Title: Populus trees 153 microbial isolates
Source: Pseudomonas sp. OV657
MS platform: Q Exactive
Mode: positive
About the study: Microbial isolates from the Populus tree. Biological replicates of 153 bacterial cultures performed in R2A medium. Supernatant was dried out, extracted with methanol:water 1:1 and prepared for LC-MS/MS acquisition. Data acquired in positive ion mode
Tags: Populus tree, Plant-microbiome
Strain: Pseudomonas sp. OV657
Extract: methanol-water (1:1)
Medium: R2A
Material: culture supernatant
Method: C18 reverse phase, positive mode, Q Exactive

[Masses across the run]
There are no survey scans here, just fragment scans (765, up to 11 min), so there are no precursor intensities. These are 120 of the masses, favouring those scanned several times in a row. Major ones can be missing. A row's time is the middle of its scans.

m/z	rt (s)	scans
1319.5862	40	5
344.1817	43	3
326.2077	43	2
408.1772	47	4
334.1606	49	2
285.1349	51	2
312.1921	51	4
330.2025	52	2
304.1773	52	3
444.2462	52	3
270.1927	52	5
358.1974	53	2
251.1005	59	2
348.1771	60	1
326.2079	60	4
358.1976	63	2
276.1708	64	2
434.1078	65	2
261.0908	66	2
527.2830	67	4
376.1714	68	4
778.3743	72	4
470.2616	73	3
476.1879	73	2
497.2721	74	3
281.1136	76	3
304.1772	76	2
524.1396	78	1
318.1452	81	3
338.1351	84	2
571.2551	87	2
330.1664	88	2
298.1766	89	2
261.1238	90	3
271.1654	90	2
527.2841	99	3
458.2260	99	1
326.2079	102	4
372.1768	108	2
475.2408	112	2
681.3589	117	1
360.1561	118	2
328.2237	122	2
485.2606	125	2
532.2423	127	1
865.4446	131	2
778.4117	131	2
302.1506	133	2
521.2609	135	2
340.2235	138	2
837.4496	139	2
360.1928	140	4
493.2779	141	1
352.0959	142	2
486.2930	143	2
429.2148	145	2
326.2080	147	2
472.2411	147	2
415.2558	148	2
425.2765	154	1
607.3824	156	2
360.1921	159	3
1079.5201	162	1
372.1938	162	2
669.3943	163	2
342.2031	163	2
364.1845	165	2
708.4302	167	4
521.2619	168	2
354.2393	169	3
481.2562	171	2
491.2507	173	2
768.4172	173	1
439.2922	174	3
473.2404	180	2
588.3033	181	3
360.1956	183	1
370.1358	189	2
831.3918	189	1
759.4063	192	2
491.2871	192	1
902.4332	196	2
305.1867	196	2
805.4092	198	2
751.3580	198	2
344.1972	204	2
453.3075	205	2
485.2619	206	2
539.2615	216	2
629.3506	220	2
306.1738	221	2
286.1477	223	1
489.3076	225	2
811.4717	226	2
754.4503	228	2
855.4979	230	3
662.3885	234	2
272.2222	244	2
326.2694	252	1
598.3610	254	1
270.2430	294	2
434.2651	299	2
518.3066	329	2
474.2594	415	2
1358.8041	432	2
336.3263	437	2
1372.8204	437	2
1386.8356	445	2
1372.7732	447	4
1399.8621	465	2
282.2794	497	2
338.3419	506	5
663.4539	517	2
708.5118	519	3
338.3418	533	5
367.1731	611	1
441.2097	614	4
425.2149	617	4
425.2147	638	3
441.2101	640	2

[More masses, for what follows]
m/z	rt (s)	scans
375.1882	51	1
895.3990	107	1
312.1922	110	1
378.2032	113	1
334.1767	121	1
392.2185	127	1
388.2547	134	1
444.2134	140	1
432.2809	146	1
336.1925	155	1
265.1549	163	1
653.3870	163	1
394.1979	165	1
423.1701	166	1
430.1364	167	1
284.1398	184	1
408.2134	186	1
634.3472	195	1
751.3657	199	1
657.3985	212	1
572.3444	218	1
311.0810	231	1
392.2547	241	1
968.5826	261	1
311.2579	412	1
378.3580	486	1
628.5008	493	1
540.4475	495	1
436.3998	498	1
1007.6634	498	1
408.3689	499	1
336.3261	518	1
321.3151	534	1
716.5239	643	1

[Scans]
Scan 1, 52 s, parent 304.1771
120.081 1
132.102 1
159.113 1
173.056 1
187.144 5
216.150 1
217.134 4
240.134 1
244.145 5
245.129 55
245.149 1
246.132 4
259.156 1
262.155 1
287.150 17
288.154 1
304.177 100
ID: [M+H]+ of C15H21N5O2; a weak lead is N=C(N)NCCCC1NC(=O)C(Cc2ccccc2)NC1=O or something close to it. (p = 0.65). Likely class: Carboxylic acids and derivatives.
Annotated peaks:
- 304.177: C15H22N5O2+ precursor
- 287.150: C15H19N4O2+ (NH3 lost)
- 245.129: C14H17N2O2+ (CH5N3 lost)
- 244.145: C14H18N3O+ (CH4N2O lost)
- 217.134: C13H17N2O+ (C2H5N3O lost)
- 187.144: C9H19N2O2+

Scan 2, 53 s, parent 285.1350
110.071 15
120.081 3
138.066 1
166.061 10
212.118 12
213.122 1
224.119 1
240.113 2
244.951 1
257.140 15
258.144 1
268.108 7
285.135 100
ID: [M+H]+ of C15H16N4O2; a weak lead is CYCLO(-HIS-PHE), O=C1NC(Cc2cnc[nH]2)C(=O)NC1Cc1ccccc1 or something close to it. (p = 0.65).
Annotated peaks:
- 285.135: C15H17N4O2+ precursor
- 268.108: C15H14N3O2+ (NH3 lost)
- 257.140: C14H17N4O+ (CO lost)
- 240.113: C14H14N3O+ (CH3NO lost)
- 224.119: C14H14N3+ (CH3NO2 lost)
- 212.118: C13H14N3+ (C2H3NO2 lost)
- 166.061: C7H8N3O2+
- 138.066: C6H8N3O+
- 120.081: C8H10N+
- 110.071: C5H8N3+

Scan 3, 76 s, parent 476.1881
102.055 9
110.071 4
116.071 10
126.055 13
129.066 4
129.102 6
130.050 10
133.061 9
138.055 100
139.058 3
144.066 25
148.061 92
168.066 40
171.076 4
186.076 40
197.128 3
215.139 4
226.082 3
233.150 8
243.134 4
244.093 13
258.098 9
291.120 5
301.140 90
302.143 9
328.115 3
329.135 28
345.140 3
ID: Level 3: C19H29N3O11 | [M+H]+ | (anNAM)-Ae or isomer | CC(=O)NC1C2OCC(O2)C(O)C1OC(C)C(=O)NC(C)C(=O)NC(CCC(=O)O)C(=O)O.
Annotated peaks:
- 329.135: C14H21N2O7+
- 301.140: C13H21N2O6+
- 258.098: C11H16NO6+
- 186.076: C8H12NO4+
- 168.066: C8H10NO3+
- 148.061: C5H10NO4+
- 144.066: C6H10NO3+
- 138.055: C7H8NO2+
- 130.050: C5H8NO3+
- 129.102: C6H13N2O+
- 126.055: C6H8NO2+
- 116.071: C5H10NO2+
- 102.055: C4H8NO2+

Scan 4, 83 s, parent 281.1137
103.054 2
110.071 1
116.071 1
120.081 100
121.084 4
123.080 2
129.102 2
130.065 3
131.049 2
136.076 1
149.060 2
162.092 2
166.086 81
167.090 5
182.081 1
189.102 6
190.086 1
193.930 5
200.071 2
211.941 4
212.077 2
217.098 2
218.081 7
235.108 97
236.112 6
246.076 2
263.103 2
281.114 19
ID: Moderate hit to Asp-Phe, NC(CC(=O)O)C(=O)NC(Cc1ccccc1)C(=O)O; C13H16N2O5 as [M+H]+. The formula is firmer than the structure.
Annotated peaks:
- 281.114: C13H17N2O5+ precursor
- 246.076: C13H12NO4+ (H2O + NH3 lost)
- 235.108: C12H15N2O3+ (CH2O2 lost)
- 217.098: C12H13N2O2+ (CH2O2 + H2O lost)
- 200.071: C12H10NO2+
- 166.086: C9H12NO2+
- 149.060: C9H9O2+
- 131.049: C9H7O+
- 130.065: C9H8N+
- 120.081: C8H10N+
- 103.054: C8H7+

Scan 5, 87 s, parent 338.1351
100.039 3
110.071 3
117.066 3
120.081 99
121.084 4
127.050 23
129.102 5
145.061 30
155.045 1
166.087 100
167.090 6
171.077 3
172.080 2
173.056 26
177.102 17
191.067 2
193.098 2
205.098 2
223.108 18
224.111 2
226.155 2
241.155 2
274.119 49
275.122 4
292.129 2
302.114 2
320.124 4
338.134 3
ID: [M+H]+ of C15H19N3O6; a weak lead is Asp-Gly-Phe, NC(CC(=O)O)C(=O)NCC(=O)NC(Cc1ccccc1)C(=O)O or something close to it. (p = 0.64).
Annotated peaks:
- 338.134: C15H20N3O6+ precursor
- 274.119: C14H16N3O3+ (CH2O2 + H2O lost)
- 223.108: C11H15N2O3+
- 177.102: C10H13N2O+
- 173.056: C6H9N2O4+
- 166.087: C9H12NO2+
- 145.061: C5H9N2O3+
- 129.102: C6H13N2O+
- 127.050: C5H7N2O2+
- 120.081: C8H10N+

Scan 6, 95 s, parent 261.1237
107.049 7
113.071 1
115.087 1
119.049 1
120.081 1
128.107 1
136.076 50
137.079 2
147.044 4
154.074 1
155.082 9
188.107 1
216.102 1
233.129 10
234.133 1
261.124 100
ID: [M+H]+ of C14H16N2O3. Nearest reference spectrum cyclo(tyrosyl-prolyl), O=C1C(Cc2ccc(O)cc2)N=C(O)C2CCCN12; the fit is partial, so an isomer is as likely.
Annotated peaks:
- 261.124: C14H17N2O3+ precursor
- 233.129: C13H17N2O2+ (CO lost)
- 188.107: C12H14NO+ (C2H3NO2 lost)
- 155.082: C7H11N2O2+
- 147.044: C9H7O2+
- 136.076: C8H10NO+
- 119.049: C8H7O+
- 113.071: C5H9N2O+
- 107.049: C7H7O+

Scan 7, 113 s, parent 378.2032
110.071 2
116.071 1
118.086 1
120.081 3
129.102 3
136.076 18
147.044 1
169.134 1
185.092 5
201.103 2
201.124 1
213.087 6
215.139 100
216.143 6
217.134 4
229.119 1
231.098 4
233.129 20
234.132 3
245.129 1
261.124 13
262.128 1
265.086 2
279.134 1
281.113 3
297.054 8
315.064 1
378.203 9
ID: Likely Tyr-Pro-Val, CC(C)C(NC(=O)C1CCCN1C(=O)C(N)Cc1ccc(O)cc1)C(=O)O or a close isomer (C19H27N3O5, [M+H]+). (p = 0.73).
Annotated peaks:
- 378.203: C19H28N3O5+ precursor
- 261.124: C14H17N2O3+
- 233.129: C13H17N2O2+
- 231.098: C9H15N2O5+
- 215.139: C10H19N2O3+
- 213.087: C9H13N2O4+
- 185.092: C8H13N2O3+
- 136.076: C8H10NO+

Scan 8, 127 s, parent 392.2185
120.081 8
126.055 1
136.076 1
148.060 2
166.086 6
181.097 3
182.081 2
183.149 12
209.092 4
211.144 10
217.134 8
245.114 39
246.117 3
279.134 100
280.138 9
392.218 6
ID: [M+H]+ of C20H29N3O5; a weak lead is Ile-Pro-Tyr, CCC(C)C(N)C(=O)N1CCCC1C(=O)NC(Cc1ccc(O)cc1)C(=O)O or something close to it. (p = 0.52). Likely class: Carboxylic acids and derivatives.
Annotated peaks:
- 392.218: C20H30N3O5+ precursor
- 279.134: C14H19N2O4+
- 245.114: C10H17N2O5+
- 217.134: C13H17N2O+
- 211.144: C11H19N2O2+
- 183.149: C10H19N2O+
- 166.086: C9H12NO2+
- 120.081: C8H10N+
Chance of each structure for C20H29N3O5 [M+H]+:
- Ile-Pro-Tyr, CCC(C)C(N)C(=O)N1CCCC1C(=O)NC(Cc1ccc(O)cc1)C(=O)O (16%)
- Leu-Pro-Tyr, CC(C)CC(N)C(=O)N1CCCC1C(=O)NC(Cc1ccc(O)cc1)C(=O)O (11%)
- not listed (73%)

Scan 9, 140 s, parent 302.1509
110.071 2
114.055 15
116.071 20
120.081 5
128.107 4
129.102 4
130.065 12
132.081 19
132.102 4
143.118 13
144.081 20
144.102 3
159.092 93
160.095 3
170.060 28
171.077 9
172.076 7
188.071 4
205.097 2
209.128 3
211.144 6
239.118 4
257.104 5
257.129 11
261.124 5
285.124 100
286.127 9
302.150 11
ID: [M+H]+ of C16H19N3O3. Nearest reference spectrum trp-pro, NC(Cc1c[nH]c2ccccc12)C(=O)N1CCCC1C(=O)O; the fit is partial, so an isomer is as likely.
Annotated peaks:
- 302.150: C16H20N3O3+ precursor
- 285.124: C16H17N2O3+ (NH3 lost)
- 257.129: C15H17N2O2+ (CH3NO lost)
- 170.060: C11H8NO+
- 159.092: C10H11N2+
- 144.081: C10H10N+
- 132.081: C9H10N+

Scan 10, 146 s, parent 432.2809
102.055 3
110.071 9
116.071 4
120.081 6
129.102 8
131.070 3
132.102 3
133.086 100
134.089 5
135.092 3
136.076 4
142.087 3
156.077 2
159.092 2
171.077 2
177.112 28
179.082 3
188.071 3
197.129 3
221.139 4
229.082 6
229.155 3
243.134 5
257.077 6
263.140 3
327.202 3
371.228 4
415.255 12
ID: Likely Nonaethylene glycol, OCCOCCOCCOCCOCCOCCOCCOCCOCCO or a close isomer (C18H38O10, [M+NH4]+). (p = 0.81).
Annotated peaks:
- 415.255: C18H39O10+ (NH3 lost)
- 221.139: C10H21O5+
- 177.112: C8H17O4+
- 133.086: C6H13O3+
Chance of each structure for C18H38O10 [M+NH4]+:
- Nonaethylene glycol, OCCOCCOCCOCCOCCOCCOCCOCCOCCO (37%)
- not listed (63%)

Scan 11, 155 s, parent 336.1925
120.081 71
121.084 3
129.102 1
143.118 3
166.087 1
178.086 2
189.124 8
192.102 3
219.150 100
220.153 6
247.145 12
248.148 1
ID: [M+H]+ of C17H25N3O4; a weak lead is Phe-Val-Ala, CC(NC(=O)C(NC(=O)C(N)Cc1ccccc1)C(C)C)C(=O)O or something close to it. (p = 0.51).
Annotated peaks:
- 247.145: C14H19N2O2+ (C3H7NO2 lost)
- 219.150: C13H19N2O+
- 189.124: C8H17N2O3+
- 120.081: C8H10N+
Chance of each structure for C17H25N3O4 [M+H]+:
- Phe-Val-Ala, CC(NC(=O)C(NC(=O)C(N)Cc1ccccc1)C(C)C)C(=O)O (21%)
- not listed (79%)

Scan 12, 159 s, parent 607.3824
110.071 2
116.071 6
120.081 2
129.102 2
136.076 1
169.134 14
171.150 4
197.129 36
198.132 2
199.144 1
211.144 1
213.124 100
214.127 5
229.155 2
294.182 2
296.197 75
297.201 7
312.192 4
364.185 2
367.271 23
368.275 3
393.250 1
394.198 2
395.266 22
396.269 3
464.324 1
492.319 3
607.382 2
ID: [M+H]+ of C30H50N6O7; a weak lead is CC(C)C(NC(=O)C1CCCN1)C(=O)NC(C(=O)NC(C(=O)N1CCCC1C(=O)N1CCCC1C(=O)O)C(C)C)C(C)C or something close to it. (p = 0.65).
Annotated peaks:
- 607.382: C30H51N6O7+ precursor
- 395.266: C20H35N4O4+
- 367.271: C19H35N4O3+
- 312.192: C15H26N3O4+
- 296.197: C15H26N3O3+
- 213.124: C10H17N2O3+
- 197.129: C10H17N2O2+
- 169.134: C9H17N2O+
- 116.071: C5H10NO2+

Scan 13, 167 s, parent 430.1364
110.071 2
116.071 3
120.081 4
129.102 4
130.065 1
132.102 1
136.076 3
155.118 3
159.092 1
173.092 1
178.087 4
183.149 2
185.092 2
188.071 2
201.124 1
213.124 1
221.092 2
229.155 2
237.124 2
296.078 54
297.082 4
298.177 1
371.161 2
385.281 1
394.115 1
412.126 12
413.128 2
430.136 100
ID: [M+H]+ of C19H19N5O7; best candidate, uncertain: O=c1[nH]c(=O)c2nc(-c3c[nH]c4ccccc34)c(=O)n(CC(O)C(O)C(O)CO)c2[nH]1. (p = 0.58).
Annotated peaks:
- 430.136: C19H20N5O7+ precursor
- 412.126: C19H18N5O6+ (H2O lost)
- 296.078: C14H10N5O3+
- 178.087: C10H12NO2+
- 136.076: C8H10NO+
- 129.102: C6H13N2O+
- 120.081: C8H10N+
- 116.071: C5H10NO2+
- 110.071: C5H8N3+
Chance of each structure for C19H19N5O7 [M+H]+:
- O=c1[nH]c(=O)c2nc(-c3c[nH]c4ccccc34)c(=O)n(CC(O)C(O)C(O)CO)c2[nH]1 (58%)
- not listed (42%)

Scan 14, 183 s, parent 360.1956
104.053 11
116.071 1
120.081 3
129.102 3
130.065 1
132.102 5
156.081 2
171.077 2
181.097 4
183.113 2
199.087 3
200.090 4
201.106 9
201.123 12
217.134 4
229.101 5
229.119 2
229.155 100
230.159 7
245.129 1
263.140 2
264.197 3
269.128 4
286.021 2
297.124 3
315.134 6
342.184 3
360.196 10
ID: [M+H]+ of C16H29N3O4S; a weak lead is Met-Pro-Ile, CCC(C)C(NC(=O)C1CCCN1C(=O)C(N)CCSC)C(=O)O or something close to it. (p = 0.51).
Annotated peaks:
- 360.196: C16H30N3O4S+ precursor
- 229.155: C11H21N2O3+
- 229.101: C10H17N2O2S+
- 201.123: C9H17N2O3+
- 201.106: C9H17N2OS+
- 132.102: C6H14NO2+
- 104.053: C4H10NS+

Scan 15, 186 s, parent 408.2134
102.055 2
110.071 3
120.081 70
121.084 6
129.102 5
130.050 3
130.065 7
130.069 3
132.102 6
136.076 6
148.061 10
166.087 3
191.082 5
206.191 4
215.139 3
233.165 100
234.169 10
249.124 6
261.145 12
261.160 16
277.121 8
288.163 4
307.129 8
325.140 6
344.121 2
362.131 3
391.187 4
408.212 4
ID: [M+H]+ of C20H29N3O6; a weak lead is Phe-Leu-Glu, CC(C)CC(NC(=O)C(N)Cc1ccccc1)C(=O)NC(CCC(=O)O)C(=O)O or something close to it. (p = 0.52).
Annotated peaks:
- 408.212: C20H30N3O6+ precursor
- 325.140: C15H21N2O6+ (C5H9N lost)
- 307.129: C15H19N2O5+
- 261.160: C15H21N2O2+
- 261.145: C11H21N2O5+
- 249.124: C13H17N2O3+
- 233.165: C14H21N2O+
- 206.191: C14H24N+
- 191.082: C10H11N2O2+
- 148.061: C5H10NO4+
- 136.076: C8H10NO+
- 132.102: C6H14NO2+
- 130.065: C9H8N+
- 129.102: C6H13N2O+
- 120.081: C8H10N+
Chance of each structure for C20H29N3O6 [M+H]+:
- Phe-Leu-Glu, CC(C)CC(NC(=O)C(N)Cc1ccccc1)C(=O)NC(CCC(=O)O)C(=O)O (15%)
- Phe-Ile-Glu, CCC(C)C(NC(=O)C(N)Cc1ccccc1)C(=O)NC(CCC(=O)O)C(=O)O (11%)
- Ile-Phe-Glu, CCC(C)C(N)C(=O)NC(Cc1ccccc1)C(=O)NC(CCC(=O)O)C(=O)O (3%)
- not listed (71%)

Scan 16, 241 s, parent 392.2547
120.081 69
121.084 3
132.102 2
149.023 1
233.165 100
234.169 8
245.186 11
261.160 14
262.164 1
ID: [M+H]+ of C21H33N3O4; a weak lead is Phe-Leu-Leu, CC(C)CC(NC(=O)C(CC(C)C)NC(=O)C(N)Cc1ccccc1)C(=O)O or something close to it. (p = 0.53). Likely class: Polypeptides.
Annotated peaks:
- 261.160: C15H21N2O2+
- 245.186: C12H25N2O3+
- 233.165: C14H21N2O+
- 120.081: C8H10N+
Chance of each structure for C21H33N3O4 [M+H]+:
- Phe-Leu-Leu, CC(C)CC(NC(=O)C(CC(C)C)NC(=O)C(N)Cc1ccccc1)C(=O)O (34%)
- Phe-Leu-Ile, CCC(C)C(NC(=O)C(CC(C)C)NC(=O)C(N)Cc1ccccc1)C(=O)O (14%)
- Phe-Ile-Leu, CCC(C)C(NC(=O)C(N)Cc1ccccc1)C(=O)NC(CC(C)C)C(=O)O (8%)
- Phe-Ile-Ile, CCC(C)C(NC(=O)C(NC(=O)C(N)Cc1ccccc1)C(C)CC)C(=O)O (5%)
- not listed (39%)

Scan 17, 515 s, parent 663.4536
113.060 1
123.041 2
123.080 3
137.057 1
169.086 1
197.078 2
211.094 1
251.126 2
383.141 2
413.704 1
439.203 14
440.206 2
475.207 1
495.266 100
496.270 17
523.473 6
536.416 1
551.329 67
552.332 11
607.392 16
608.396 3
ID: Tris(2,4-di-tert-butylphenyl)phosphate, C42H63O4P, [M+H]+, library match (level 2). SMILES CC(C)(C)c1ccc(OP(=O)(Oc2ccc(C(C)(C)C)cc2C(C)(C)C)Oc2ccc(C(C)(C)C)cc2C(C)(C)C)c(C(C)(C)C)c1.
Annotated peaks:
- 607.392: C38H56O4P+ (C4H8 lost)
- 551.329: C34H48O4P+
- 495.266: C30H40O4P+
- 439.203: C26H32O4P+
- 383.141: C22H24O4P+

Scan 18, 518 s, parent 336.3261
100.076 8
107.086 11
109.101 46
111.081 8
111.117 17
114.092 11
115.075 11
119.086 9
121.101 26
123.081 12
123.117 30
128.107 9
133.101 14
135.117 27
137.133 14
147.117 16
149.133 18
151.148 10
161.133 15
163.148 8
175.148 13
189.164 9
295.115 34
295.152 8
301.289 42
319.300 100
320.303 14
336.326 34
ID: Tentatively the lipid FA 22:2 amide (C22H41NO, [M+H]+). (p = 0.75).
Annotated peaks:
- 336.326: C22H42NO+ precursor
- 319.300: C22H39O+ (NH3 lost)
- 301.289: C22H37+ (H2O + NH3 lost)
- 175.148: C13H19+
- 163.148: C12H19+
- 161.133: C12H17+
- 151.148: C11H19+
- 149.133: C11H17+
- 147.117: C11H15+
- 137.133: C10H17+
- 135.117: C10H15+
- 133.101: C10H13+
- 128.107: C7H14NO+
- 123.117: C9H15+
- 123.081: C8H11O+
- 121.101: C9H13+
- 119.086: C9H11+
- 114.092: C6H12NO+
- 111.117: C8H15+
- 111.081: C7H11O+
- 109.101: C8H13+
- 107.086: C8H11+
- 100.076: C5H10NO+

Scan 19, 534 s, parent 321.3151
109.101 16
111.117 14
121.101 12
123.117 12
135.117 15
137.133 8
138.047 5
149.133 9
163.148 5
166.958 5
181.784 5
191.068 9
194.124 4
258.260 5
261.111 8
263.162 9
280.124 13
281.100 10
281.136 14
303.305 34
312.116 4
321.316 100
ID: Tentatively the lipid FA 22:1 (C22H42O2, [M+H-H2O]+). (p = 0.57).
Annotated peaks:
- 321.316: C22H41O+ precursor
- 303.305: C22H39+ (H2O lost)
- 163.148: C12H19+
- 149.133: C11H17+
- 137.133: C10H17+
- 135.117: C10H15+
- 123.117: C9H15+
- 121.101: C9H13+
- 111.117: C8H15+
- 109.101: C8H13+

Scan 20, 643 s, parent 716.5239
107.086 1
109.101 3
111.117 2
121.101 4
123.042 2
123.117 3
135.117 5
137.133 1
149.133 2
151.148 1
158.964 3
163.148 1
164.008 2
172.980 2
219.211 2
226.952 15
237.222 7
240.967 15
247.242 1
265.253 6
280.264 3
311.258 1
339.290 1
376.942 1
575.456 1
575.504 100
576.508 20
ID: Lipid: PE 34:2 (C39H74NO8P, [M+H]+).
Annotated peaks:
- 575.504: C37H67O4+
- 265.253: C18H33O+
- 237.222: C16H29O+
- 135.117: C10H15+
- 121.101: C9H13+

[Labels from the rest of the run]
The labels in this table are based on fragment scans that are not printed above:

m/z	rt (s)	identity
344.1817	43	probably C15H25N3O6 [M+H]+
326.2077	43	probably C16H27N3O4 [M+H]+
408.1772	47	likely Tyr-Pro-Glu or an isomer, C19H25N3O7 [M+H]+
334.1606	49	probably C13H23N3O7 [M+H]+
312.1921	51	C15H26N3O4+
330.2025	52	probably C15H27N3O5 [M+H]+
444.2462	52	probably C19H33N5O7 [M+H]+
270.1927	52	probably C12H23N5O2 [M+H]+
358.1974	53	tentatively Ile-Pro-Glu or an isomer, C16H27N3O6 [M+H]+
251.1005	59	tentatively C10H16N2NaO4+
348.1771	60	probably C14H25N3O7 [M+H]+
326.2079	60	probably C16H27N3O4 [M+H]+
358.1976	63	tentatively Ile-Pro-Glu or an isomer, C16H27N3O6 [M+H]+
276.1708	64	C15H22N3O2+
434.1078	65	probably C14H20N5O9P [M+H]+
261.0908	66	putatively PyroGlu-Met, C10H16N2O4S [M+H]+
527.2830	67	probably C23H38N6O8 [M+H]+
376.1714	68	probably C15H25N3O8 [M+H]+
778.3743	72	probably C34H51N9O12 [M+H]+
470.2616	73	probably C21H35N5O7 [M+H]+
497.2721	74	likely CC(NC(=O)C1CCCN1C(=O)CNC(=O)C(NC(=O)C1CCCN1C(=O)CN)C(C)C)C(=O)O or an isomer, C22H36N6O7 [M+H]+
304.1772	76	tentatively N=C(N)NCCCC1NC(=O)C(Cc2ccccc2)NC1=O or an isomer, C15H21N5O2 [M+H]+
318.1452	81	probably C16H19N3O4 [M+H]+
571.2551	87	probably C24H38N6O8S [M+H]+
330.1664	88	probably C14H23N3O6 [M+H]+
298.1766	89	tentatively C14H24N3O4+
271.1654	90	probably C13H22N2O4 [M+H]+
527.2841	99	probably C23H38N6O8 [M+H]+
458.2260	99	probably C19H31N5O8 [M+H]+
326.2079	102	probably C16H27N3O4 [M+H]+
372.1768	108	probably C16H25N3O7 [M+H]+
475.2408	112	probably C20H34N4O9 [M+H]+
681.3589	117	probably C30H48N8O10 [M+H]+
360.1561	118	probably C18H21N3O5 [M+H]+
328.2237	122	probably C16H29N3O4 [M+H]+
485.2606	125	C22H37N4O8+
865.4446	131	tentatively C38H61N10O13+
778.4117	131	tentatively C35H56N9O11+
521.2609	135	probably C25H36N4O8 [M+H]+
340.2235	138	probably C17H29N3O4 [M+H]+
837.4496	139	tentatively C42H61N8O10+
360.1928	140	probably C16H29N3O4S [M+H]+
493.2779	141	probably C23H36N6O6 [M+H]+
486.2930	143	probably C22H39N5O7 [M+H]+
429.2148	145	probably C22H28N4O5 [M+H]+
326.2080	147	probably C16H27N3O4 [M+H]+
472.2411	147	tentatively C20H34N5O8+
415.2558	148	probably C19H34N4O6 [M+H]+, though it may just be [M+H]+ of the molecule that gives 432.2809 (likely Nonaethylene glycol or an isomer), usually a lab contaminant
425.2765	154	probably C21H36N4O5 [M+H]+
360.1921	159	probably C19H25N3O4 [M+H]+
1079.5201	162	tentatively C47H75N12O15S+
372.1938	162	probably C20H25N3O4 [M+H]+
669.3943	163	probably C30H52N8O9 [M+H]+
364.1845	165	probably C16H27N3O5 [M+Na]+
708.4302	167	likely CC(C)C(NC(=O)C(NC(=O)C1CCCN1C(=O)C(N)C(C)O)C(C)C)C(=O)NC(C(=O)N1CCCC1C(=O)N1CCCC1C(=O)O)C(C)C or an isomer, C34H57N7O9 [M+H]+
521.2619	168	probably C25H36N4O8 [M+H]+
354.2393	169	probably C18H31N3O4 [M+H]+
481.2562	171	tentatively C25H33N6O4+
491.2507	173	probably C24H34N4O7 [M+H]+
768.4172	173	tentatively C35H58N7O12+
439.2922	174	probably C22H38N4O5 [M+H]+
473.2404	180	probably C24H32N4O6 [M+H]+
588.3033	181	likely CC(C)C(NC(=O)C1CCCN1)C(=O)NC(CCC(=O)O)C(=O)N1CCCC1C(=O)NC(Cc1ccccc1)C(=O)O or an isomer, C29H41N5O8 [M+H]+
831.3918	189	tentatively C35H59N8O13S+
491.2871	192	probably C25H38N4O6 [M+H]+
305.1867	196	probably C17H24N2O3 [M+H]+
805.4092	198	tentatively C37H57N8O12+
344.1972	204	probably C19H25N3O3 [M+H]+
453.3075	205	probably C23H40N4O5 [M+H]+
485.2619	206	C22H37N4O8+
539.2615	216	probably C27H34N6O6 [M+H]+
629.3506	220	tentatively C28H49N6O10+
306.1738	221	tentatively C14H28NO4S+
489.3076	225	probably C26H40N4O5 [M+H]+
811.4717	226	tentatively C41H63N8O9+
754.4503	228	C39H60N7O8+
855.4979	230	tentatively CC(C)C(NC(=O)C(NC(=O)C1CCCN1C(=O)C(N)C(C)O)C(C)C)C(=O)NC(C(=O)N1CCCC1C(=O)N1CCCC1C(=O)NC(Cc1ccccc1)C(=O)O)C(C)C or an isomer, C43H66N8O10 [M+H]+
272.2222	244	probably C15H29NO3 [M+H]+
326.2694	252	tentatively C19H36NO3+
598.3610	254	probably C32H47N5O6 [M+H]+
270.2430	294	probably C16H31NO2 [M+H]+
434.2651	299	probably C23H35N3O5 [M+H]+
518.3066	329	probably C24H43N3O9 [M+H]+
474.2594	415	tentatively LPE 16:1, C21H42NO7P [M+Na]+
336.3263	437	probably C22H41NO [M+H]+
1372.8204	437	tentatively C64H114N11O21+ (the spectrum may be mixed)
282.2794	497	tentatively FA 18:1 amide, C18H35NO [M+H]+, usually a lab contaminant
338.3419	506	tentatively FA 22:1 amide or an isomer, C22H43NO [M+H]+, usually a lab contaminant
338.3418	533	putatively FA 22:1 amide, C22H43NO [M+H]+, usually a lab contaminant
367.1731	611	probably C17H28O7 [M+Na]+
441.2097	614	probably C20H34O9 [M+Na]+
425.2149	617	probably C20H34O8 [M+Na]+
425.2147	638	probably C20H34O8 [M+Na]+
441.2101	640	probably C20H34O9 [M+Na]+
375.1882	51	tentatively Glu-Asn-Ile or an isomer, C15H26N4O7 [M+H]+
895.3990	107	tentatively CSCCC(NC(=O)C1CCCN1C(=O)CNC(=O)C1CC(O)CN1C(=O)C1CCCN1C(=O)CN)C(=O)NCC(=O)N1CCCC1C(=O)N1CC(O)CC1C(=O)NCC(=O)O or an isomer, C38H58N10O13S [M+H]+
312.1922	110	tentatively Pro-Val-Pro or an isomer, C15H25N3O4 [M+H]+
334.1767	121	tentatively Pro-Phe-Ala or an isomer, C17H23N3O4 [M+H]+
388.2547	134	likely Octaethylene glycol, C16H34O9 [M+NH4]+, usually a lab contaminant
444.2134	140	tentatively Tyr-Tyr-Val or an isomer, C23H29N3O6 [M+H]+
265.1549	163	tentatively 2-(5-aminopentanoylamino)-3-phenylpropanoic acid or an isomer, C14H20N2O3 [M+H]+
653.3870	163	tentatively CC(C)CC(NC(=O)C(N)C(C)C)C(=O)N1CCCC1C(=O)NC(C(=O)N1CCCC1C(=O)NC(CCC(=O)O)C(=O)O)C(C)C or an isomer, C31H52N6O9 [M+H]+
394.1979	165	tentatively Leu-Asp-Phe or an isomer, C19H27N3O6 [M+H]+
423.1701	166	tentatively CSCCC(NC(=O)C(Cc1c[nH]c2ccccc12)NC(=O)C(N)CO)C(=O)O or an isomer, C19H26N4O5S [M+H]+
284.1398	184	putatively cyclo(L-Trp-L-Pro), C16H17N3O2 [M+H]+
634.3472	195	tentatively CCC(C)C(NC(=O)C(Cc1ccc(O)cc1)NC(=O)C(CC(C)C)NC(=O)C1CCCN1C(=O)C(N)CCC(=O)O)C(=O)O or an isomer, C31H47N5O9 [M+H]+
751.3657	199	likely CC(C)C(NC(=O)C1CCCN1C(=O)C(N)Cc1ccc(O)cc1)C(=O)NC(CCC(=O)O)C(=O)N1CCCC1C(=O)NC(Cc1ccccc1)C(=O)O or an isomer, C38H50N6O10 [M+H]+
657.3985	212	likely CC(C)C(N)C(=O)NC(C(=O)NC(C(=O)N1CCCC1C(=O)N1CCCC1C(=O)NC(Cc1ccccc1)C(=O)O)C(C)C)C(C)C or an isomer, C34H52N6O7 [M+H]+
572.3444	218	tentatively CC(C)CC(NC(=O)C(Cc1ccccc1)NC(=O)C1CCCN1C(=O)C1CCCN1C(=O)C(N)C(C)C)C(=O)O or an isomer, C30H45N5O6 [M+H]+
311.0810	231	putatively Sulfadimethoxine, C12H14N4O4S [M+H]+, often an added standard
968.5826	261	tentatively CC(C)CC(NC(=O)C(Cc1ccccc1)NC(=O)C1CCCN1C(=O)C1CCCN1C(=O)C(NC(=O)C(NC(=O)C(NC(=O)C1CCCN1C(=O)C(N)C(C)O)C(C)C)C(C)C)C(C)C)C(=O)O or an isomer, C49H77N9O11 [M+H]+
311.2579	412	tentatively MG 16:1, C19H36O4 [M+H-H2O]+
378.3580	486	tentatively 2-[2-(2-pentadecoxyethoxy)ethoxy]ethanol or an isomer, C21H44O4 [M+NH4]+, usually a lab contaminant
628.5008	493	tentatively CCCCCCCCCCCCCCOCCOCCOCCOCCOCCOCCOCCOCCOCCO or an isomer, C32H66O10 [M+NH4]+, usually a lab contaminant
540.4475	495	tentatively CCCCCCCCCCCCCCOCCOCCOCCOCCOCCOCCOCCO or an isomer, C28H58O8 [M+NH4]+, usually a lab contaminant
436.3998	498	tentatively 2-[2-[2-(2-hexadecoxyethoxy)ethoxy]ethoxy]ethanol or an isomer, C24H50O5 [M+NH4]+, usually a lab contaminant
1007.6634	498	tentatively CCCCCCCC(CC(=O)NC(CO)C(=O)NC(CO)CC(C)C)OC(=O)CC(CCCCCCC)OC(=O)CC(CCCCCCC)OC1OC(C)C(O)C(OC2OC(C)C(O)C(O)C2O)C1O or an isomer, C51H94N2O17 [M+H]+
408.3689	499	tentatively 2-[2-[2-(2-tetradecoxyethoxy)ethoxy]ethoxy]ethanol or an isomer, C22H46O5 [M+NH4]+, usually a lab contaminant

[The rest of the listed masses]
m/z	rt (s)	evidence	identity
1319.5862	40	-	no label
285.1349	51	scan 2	tentatively CYCLO(-HIS-PHE) or an isomer, C15H16N4O2 [M+H]+
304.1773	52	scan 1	tentatively N=C(N)NCCCC1NC(=O)C(Cc2ccccc2)NC1=O or an isomer, C15H21N5O2 [M+H]+
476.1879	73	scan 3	tentatively (anNAM)-Ae or an isomer, C19H29N3O11 [M+H]+
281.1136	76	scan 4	tentatively Asp-Phe or an isomer, C13H16N2O5 [M+H]+
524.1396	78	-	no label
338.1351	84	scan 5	tentatively Asp-Gly-Phe or an isomer, C15H19N3O6 [M+H]+
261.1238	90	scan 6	tentatively cyclo(tyrosyl-prolyl) or an isomer, C14H16N2O3 [M+H]+
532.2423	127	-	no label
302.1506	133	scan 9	tentatively trp-pro or an isomer, C16H19N3O3 [M+H]+
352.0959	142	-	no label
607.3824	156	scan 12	tentatively CC(C)C(NC(=O)C1CCCN1)C(=O)NC(C(=O)NC(C(=O)N1CCCC1C(=O)N1CCCC1C(=O)O)C(C)C)C(C)C or an isomer, C30H50N6O7 [M+H]+
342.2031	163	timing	probably [M+H]+ of the molecule that gives 364.1845 (C16H27N3O5)
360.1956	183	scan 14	tentatively Met-Pro-Ile or an isomer, C16H29N3O4S [M+H]+
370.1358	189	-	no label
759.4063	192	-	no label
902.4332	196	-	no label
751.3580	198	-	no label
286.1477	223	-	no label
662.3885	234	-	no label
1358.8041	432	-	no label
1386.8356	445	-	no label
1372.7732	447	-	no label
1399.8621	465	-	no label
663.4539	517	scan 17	putatively Tris(2,4-di-tert-butylphenyl)phosphate, C42H63O4P [M+H]+, usually a lab contaminant
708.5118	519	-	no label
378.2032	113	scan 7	likely Tyr-Pro-Val or an isomer, C19H27N3O5 [M+H]+
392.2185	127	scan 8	tentatively Ile-Pro-Tyr or an isomer, C20H29N3O5 [M+H]+
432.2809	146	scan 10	likely Nonaethylene glycol or an isomer, C18H38O10 [M+NH4]+, usually a lab contaminant
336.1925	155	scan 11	tentatively Phe-Val-Ala or an isomer, C17H25N3O4 [M+H]+
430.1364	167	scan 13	tentatively O=c1[nH]c(=O)c2nc(-c3c[nH]c4ccccc34)c(=O)n(CC(O)C(O)C(O)CO)c2[nH]1, C19H19N5O7 [M+H]+
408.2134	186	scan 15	tentatively Phe-Leu-Glu or an isomer, C20H29N3O6 [M+H]+
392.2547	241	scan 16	tentatively Phe-Leu-Leu or an isomer, C21H33N3O4 [M+H]+
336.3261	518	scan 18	tentatively FA 22:2 amide, C22H41NO [M+H]+, usually a lab contaminant
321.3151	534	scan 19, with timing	tentatively FA 22:1, C22H42O2 [M+H-H2O]+, though it may just be [M+H-NH3]+ of the molecule that gives 338.3418 (putatively FA 22:1 amide), usually a lab contaminant
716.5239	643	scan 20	PE 34:2, C39H74NO8P [M+H]+

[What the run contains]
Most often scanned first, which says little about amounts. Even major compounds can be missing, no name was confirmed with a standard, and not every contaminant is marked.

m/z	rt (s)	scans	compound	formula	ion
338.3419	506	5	tentatively FA 22:1 amide or an isomer, usually a lab contaminant	C22H43NO	[M+H]+
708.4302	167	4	likely CC(C)C(NC(=O)C(NC(=O)C1CCCN1C(=O)C(N)C(C)O)C(C)C)C(=O)NC(C(=O)N1CCCC1C(=O)N1CCCC1C(=O)O)C(C)C or an isomer	C34H57N7O9	[M+H]+
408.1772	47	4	likely Tyr-Pro-Glu or an isomer	C19H25N3O7	[M+H]+
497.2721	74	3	likely CC(NC(=O)C1CCCN1C(=O)CNC(=O)C(NC(=O)C1CCCN1C(=O)CN)C(C)C)C(=O)O or an isomer	C22H36N6O7	[M+H]+
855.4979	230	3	tentatively CC(C)C(NC(=O)C(NC(=O)C1CCCN1C(=O)C(N)C(C)O)C(C)C)C(=O)NC(C(=O)N1CCCC1C(=O)N1CCCC1C(=O)NC(Cc1ccccc1)C(=O)O)C(C)C or an isomer	C43H66N8O10	[M+H]+
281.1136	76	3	tentatively Asp-Phe or an isomer	C13H16N2O5	[M+H]+
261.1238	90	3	tentatively cyclo(tyrosyl-prolyl) or an isomer	C14H16N2O3	[M+H]+
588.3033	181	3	likely CC(C)C(NC(=O)C1CCCN1)C(=O)NC(CCC(=O)O)C(=O)N1CCCC1C(=O)NC(Cc1ccccc1)C(=O)O or an isomer	C29H41N5O8	[M+H]+
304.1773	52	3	tentatively N=C(N)NCCCC1NC(=O)C(Cc2ccccc2)NC1=O or an isomer	C15H21N5O2	[M+H]+
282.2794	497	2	tentatively FA 18:1 amide, usually a lab contaminant	C18H35NO	[M+H]+
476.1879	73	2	tentatively (anNAM)-Ae or an isomer	C19H29N3O11	[M+H]+
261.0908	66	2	putatively PyroGlu-Met	C10H16N2O4S	[M+H]+
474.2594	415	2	tentatively LPE 16:1	C21H42NO7P	[M+Na]+
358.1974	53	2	tentatively Ile-Pro-Glu or an isomer	C16H27N3O6	[M+H]+
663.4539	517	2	putatively Tris(2,4-di-tert-butylphenyl)phosphate, usually a lab contaminant	C42H63O4P	[M+H]+
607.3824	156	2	tentatively CC(C)C(NC(=O)C1CCCN1)C(=O)NC(C(=O)NC(C(=O)N1CCCC1C(=O)N1CCCC1C(=O)O)C(C)C)C(C)C or an isomer	C30H50N6O7	[M+H]+
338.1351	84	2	tentatively Asp-Gly-Phe or an isomer	C15H19N3O6	[M+H]+
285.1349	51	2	tentatively CYCLO(-HIS-PHE) or an isomer	C15H16N4O2	[M+H]+
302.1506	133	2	tentatively trp-pro or an isomer	C16H19N3O3	[M+H]+
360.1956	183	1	tentatively Met-Pro-Ile or an isomer	C16H29N3O4S	[M+H]+
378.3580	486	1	tentatively 2-[2-(2-pentadecoxyethoxy)ethoxy]ethanol or an isomer, usually a lab contaminant	C21H44O4	[M+NH4]+
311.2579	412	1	tentatively MG 16:1	C19H36O4	[M+H-H2O]+
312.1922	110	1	tentatively Pro-Val-Pro or an isomer	C15H25N3O4	[M+H]+
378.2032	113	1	likely Tyr-Pro-Val or an isomer	C19H27N3O5	[M+H]+
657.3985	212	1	likely CC(C)C(N)C(=O)NC(C(=O)NC(C(=O)N1CCCC1C(=O)N1CCCC1C(=O)NC(Cc1ccccc1)C(=O)O)C(C)C)C(C)C or an isomer	C34H52N6O7	[M+H]+
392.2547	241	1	tentatively Phe-Leu-Leu or an isomer	C21H33N3O4	[M+H]+
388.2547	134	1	likely Octaethylene glycol, usually a lab contaminant	C16H34O9	[M+NH4]+
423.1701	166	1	tentatively CSCCC(NC(=O)C(Cc1c[nH]c2ccccc12)NC(=O)C(N)CO)C(=O)O or an isomer	C19H26N4O5S	[M+H]+
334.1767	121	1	tentatively Pro-Phe-Ala or an isomer	C17H23N3O4	[M+H]+
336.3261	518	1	tentatively FA 22:2 amide, usually a lab contaminant	C22H41NO	[M+H]+
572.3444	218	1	tentatively CC(C)CC(NC(=O)C(Cc1ccccc1)NC(=O)C1CCCN1C(=O)C1CCCN1C(=O)C(N)C(C)C)C(=O)O or an isomer	C30H45N5O6	[M+H]+
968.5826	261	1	tentatively CC(C)CC(NC(=O)C(Cc1ccccc1)NC(=O)C1CCCN1C(=O)C1CCCN1C(=O)C(NC(=O)C(NC(=O)C(NC(=O)C1CCCN1C(=O)C(N)C(C)O)C(C)C)C(C)C)C(C)C)C(=O)O or an isomer	C49H77N9O11	[M+H]+
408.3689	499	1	tentatively 2-[2-[2-(2-tetradecoxyethoxy)ethoxy]ethoxy]ethanol or an isomer, usually a lab contaminant	C22H46O5	[M+NH4]+
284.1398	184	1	putatively cyclo(L-Trp-L-Pro)	C16H17N3O2	[M+H]+
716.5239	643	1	PE 34:2	C39H74NO8P	[M+H]+
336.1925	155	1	tentatively Phe-Val-Ala or an isomer	C17H25N3O4	[M+H]+
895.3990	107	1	tentatively CSCCC(NC(=O)C1CCCN1C(=O)CNC(=O)C1CC(O)CN1C(=O)C1CCCN1C(=O)CN)C(=O)NCC(=O)N1CCCC1C(=O)N1CC(O)CC1C(=O)NCC(=O)O or an isomer	C38H58N10O13S	[M+H]+
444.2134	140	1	tentatively Tyr-Tyr-Val or an isomer	C23H29N3O6	[M+H]+
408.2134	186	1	tentatively Phe-Leu-Glu or an isomer	C20H29N3O6	[M+H]+
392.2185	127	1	tentatively Ile-Pro-Tyr or an isomer	C20H29N3O5	[M+H]+
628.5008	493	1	tentatively CCCCCCCCCCCCCCOCCOCCOCCOCCOCCOCCOCCOCCOCCO or an isomer, usually a lab contaminant	C32H66O10	[M+NH4]+
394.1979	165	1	tentatively Leu-Asp-Phe or an isomer	C19H27N3O6	[M+H]+
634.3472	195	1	tentatively CCC(C)C(NC(=O)C(Cc1ccc(O)cc1)NC(=O)C(CC(C)C)NC(=O)C1CCCN1C(=O)C(N)CCC(=O)O)C(=O)O or an isomer	C31H47N5O9	[M+H]+
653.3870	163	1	tentatively CC(C)CC(NC(=O)C(N)C(C)C)C(=O)N1CCCC1C(=O)NC(C(=O)N1CCCC1C(=O)NC(CCC(=O)O)C(=O)O)C(C)C or an isomer	C31H52N6O9	[M+H]+
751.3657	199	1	likely CC(C)C(NC(=O)C1CCCN1C(=O)C(N)Cc1ccc(O)cc1)C(=O)NC(CCC(=O)O)C(=O)N1CCCC1C(=O)NC(Cc1ccccc1)C(=O)O or an isomer	C38H50N6O10	[M+H]+
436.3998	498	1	tentatively 2-[2-[2-(2-hexadecoxyethoxy)ethoxy]ethoxy]ethanol or an isomer, usually a lab contaminant	C24H50O5	[M+NH4]+
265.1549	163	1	tentatively 2-(5-aminopentanoylamino)-3-phenylpropanoic acid or an isomer	C14H20N2O3	[M+H]+
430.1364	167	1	tentatively O=c1[nH]c(=O)c2nc(-c3c[nH]c4ccccc34)c(=O)n(CC(O)C(O)C(O)CO)c2[nH]1	C19H19N5O7	[M+H]+
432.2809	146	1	likely Nonaethylene glycol or an isomer, usually a lab contaminant	C18H38O10	[M+NH4]+
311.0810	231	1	putatively Sulfadimethoxine, often an added standard	C12H14N4O4S	[M+H]+
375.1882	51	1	tentatively Glu-Asn-Ile or an isomer	C15H26N4O7	[M+H]+
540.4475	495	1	tentatively CCCCCCCCCCCCCCOCCOCCOCCOCCOCCOCCOCCO or an isomer, usually a lab contaminant	C28H58O8	[M+NH4]+
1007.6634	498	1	tentatively CCCCCCCC(CC(=O)NC(CO)C(=O)NC(CO)CC(C)C)OC(=O)CC(CCCCCCC)OC(=O)CC(CCCCCCC)OC1OC(C)C(O)C(OC2OC(C)C(O)C(O)C2O)C1O or an isomer	C51H94N2O17	[M+H]+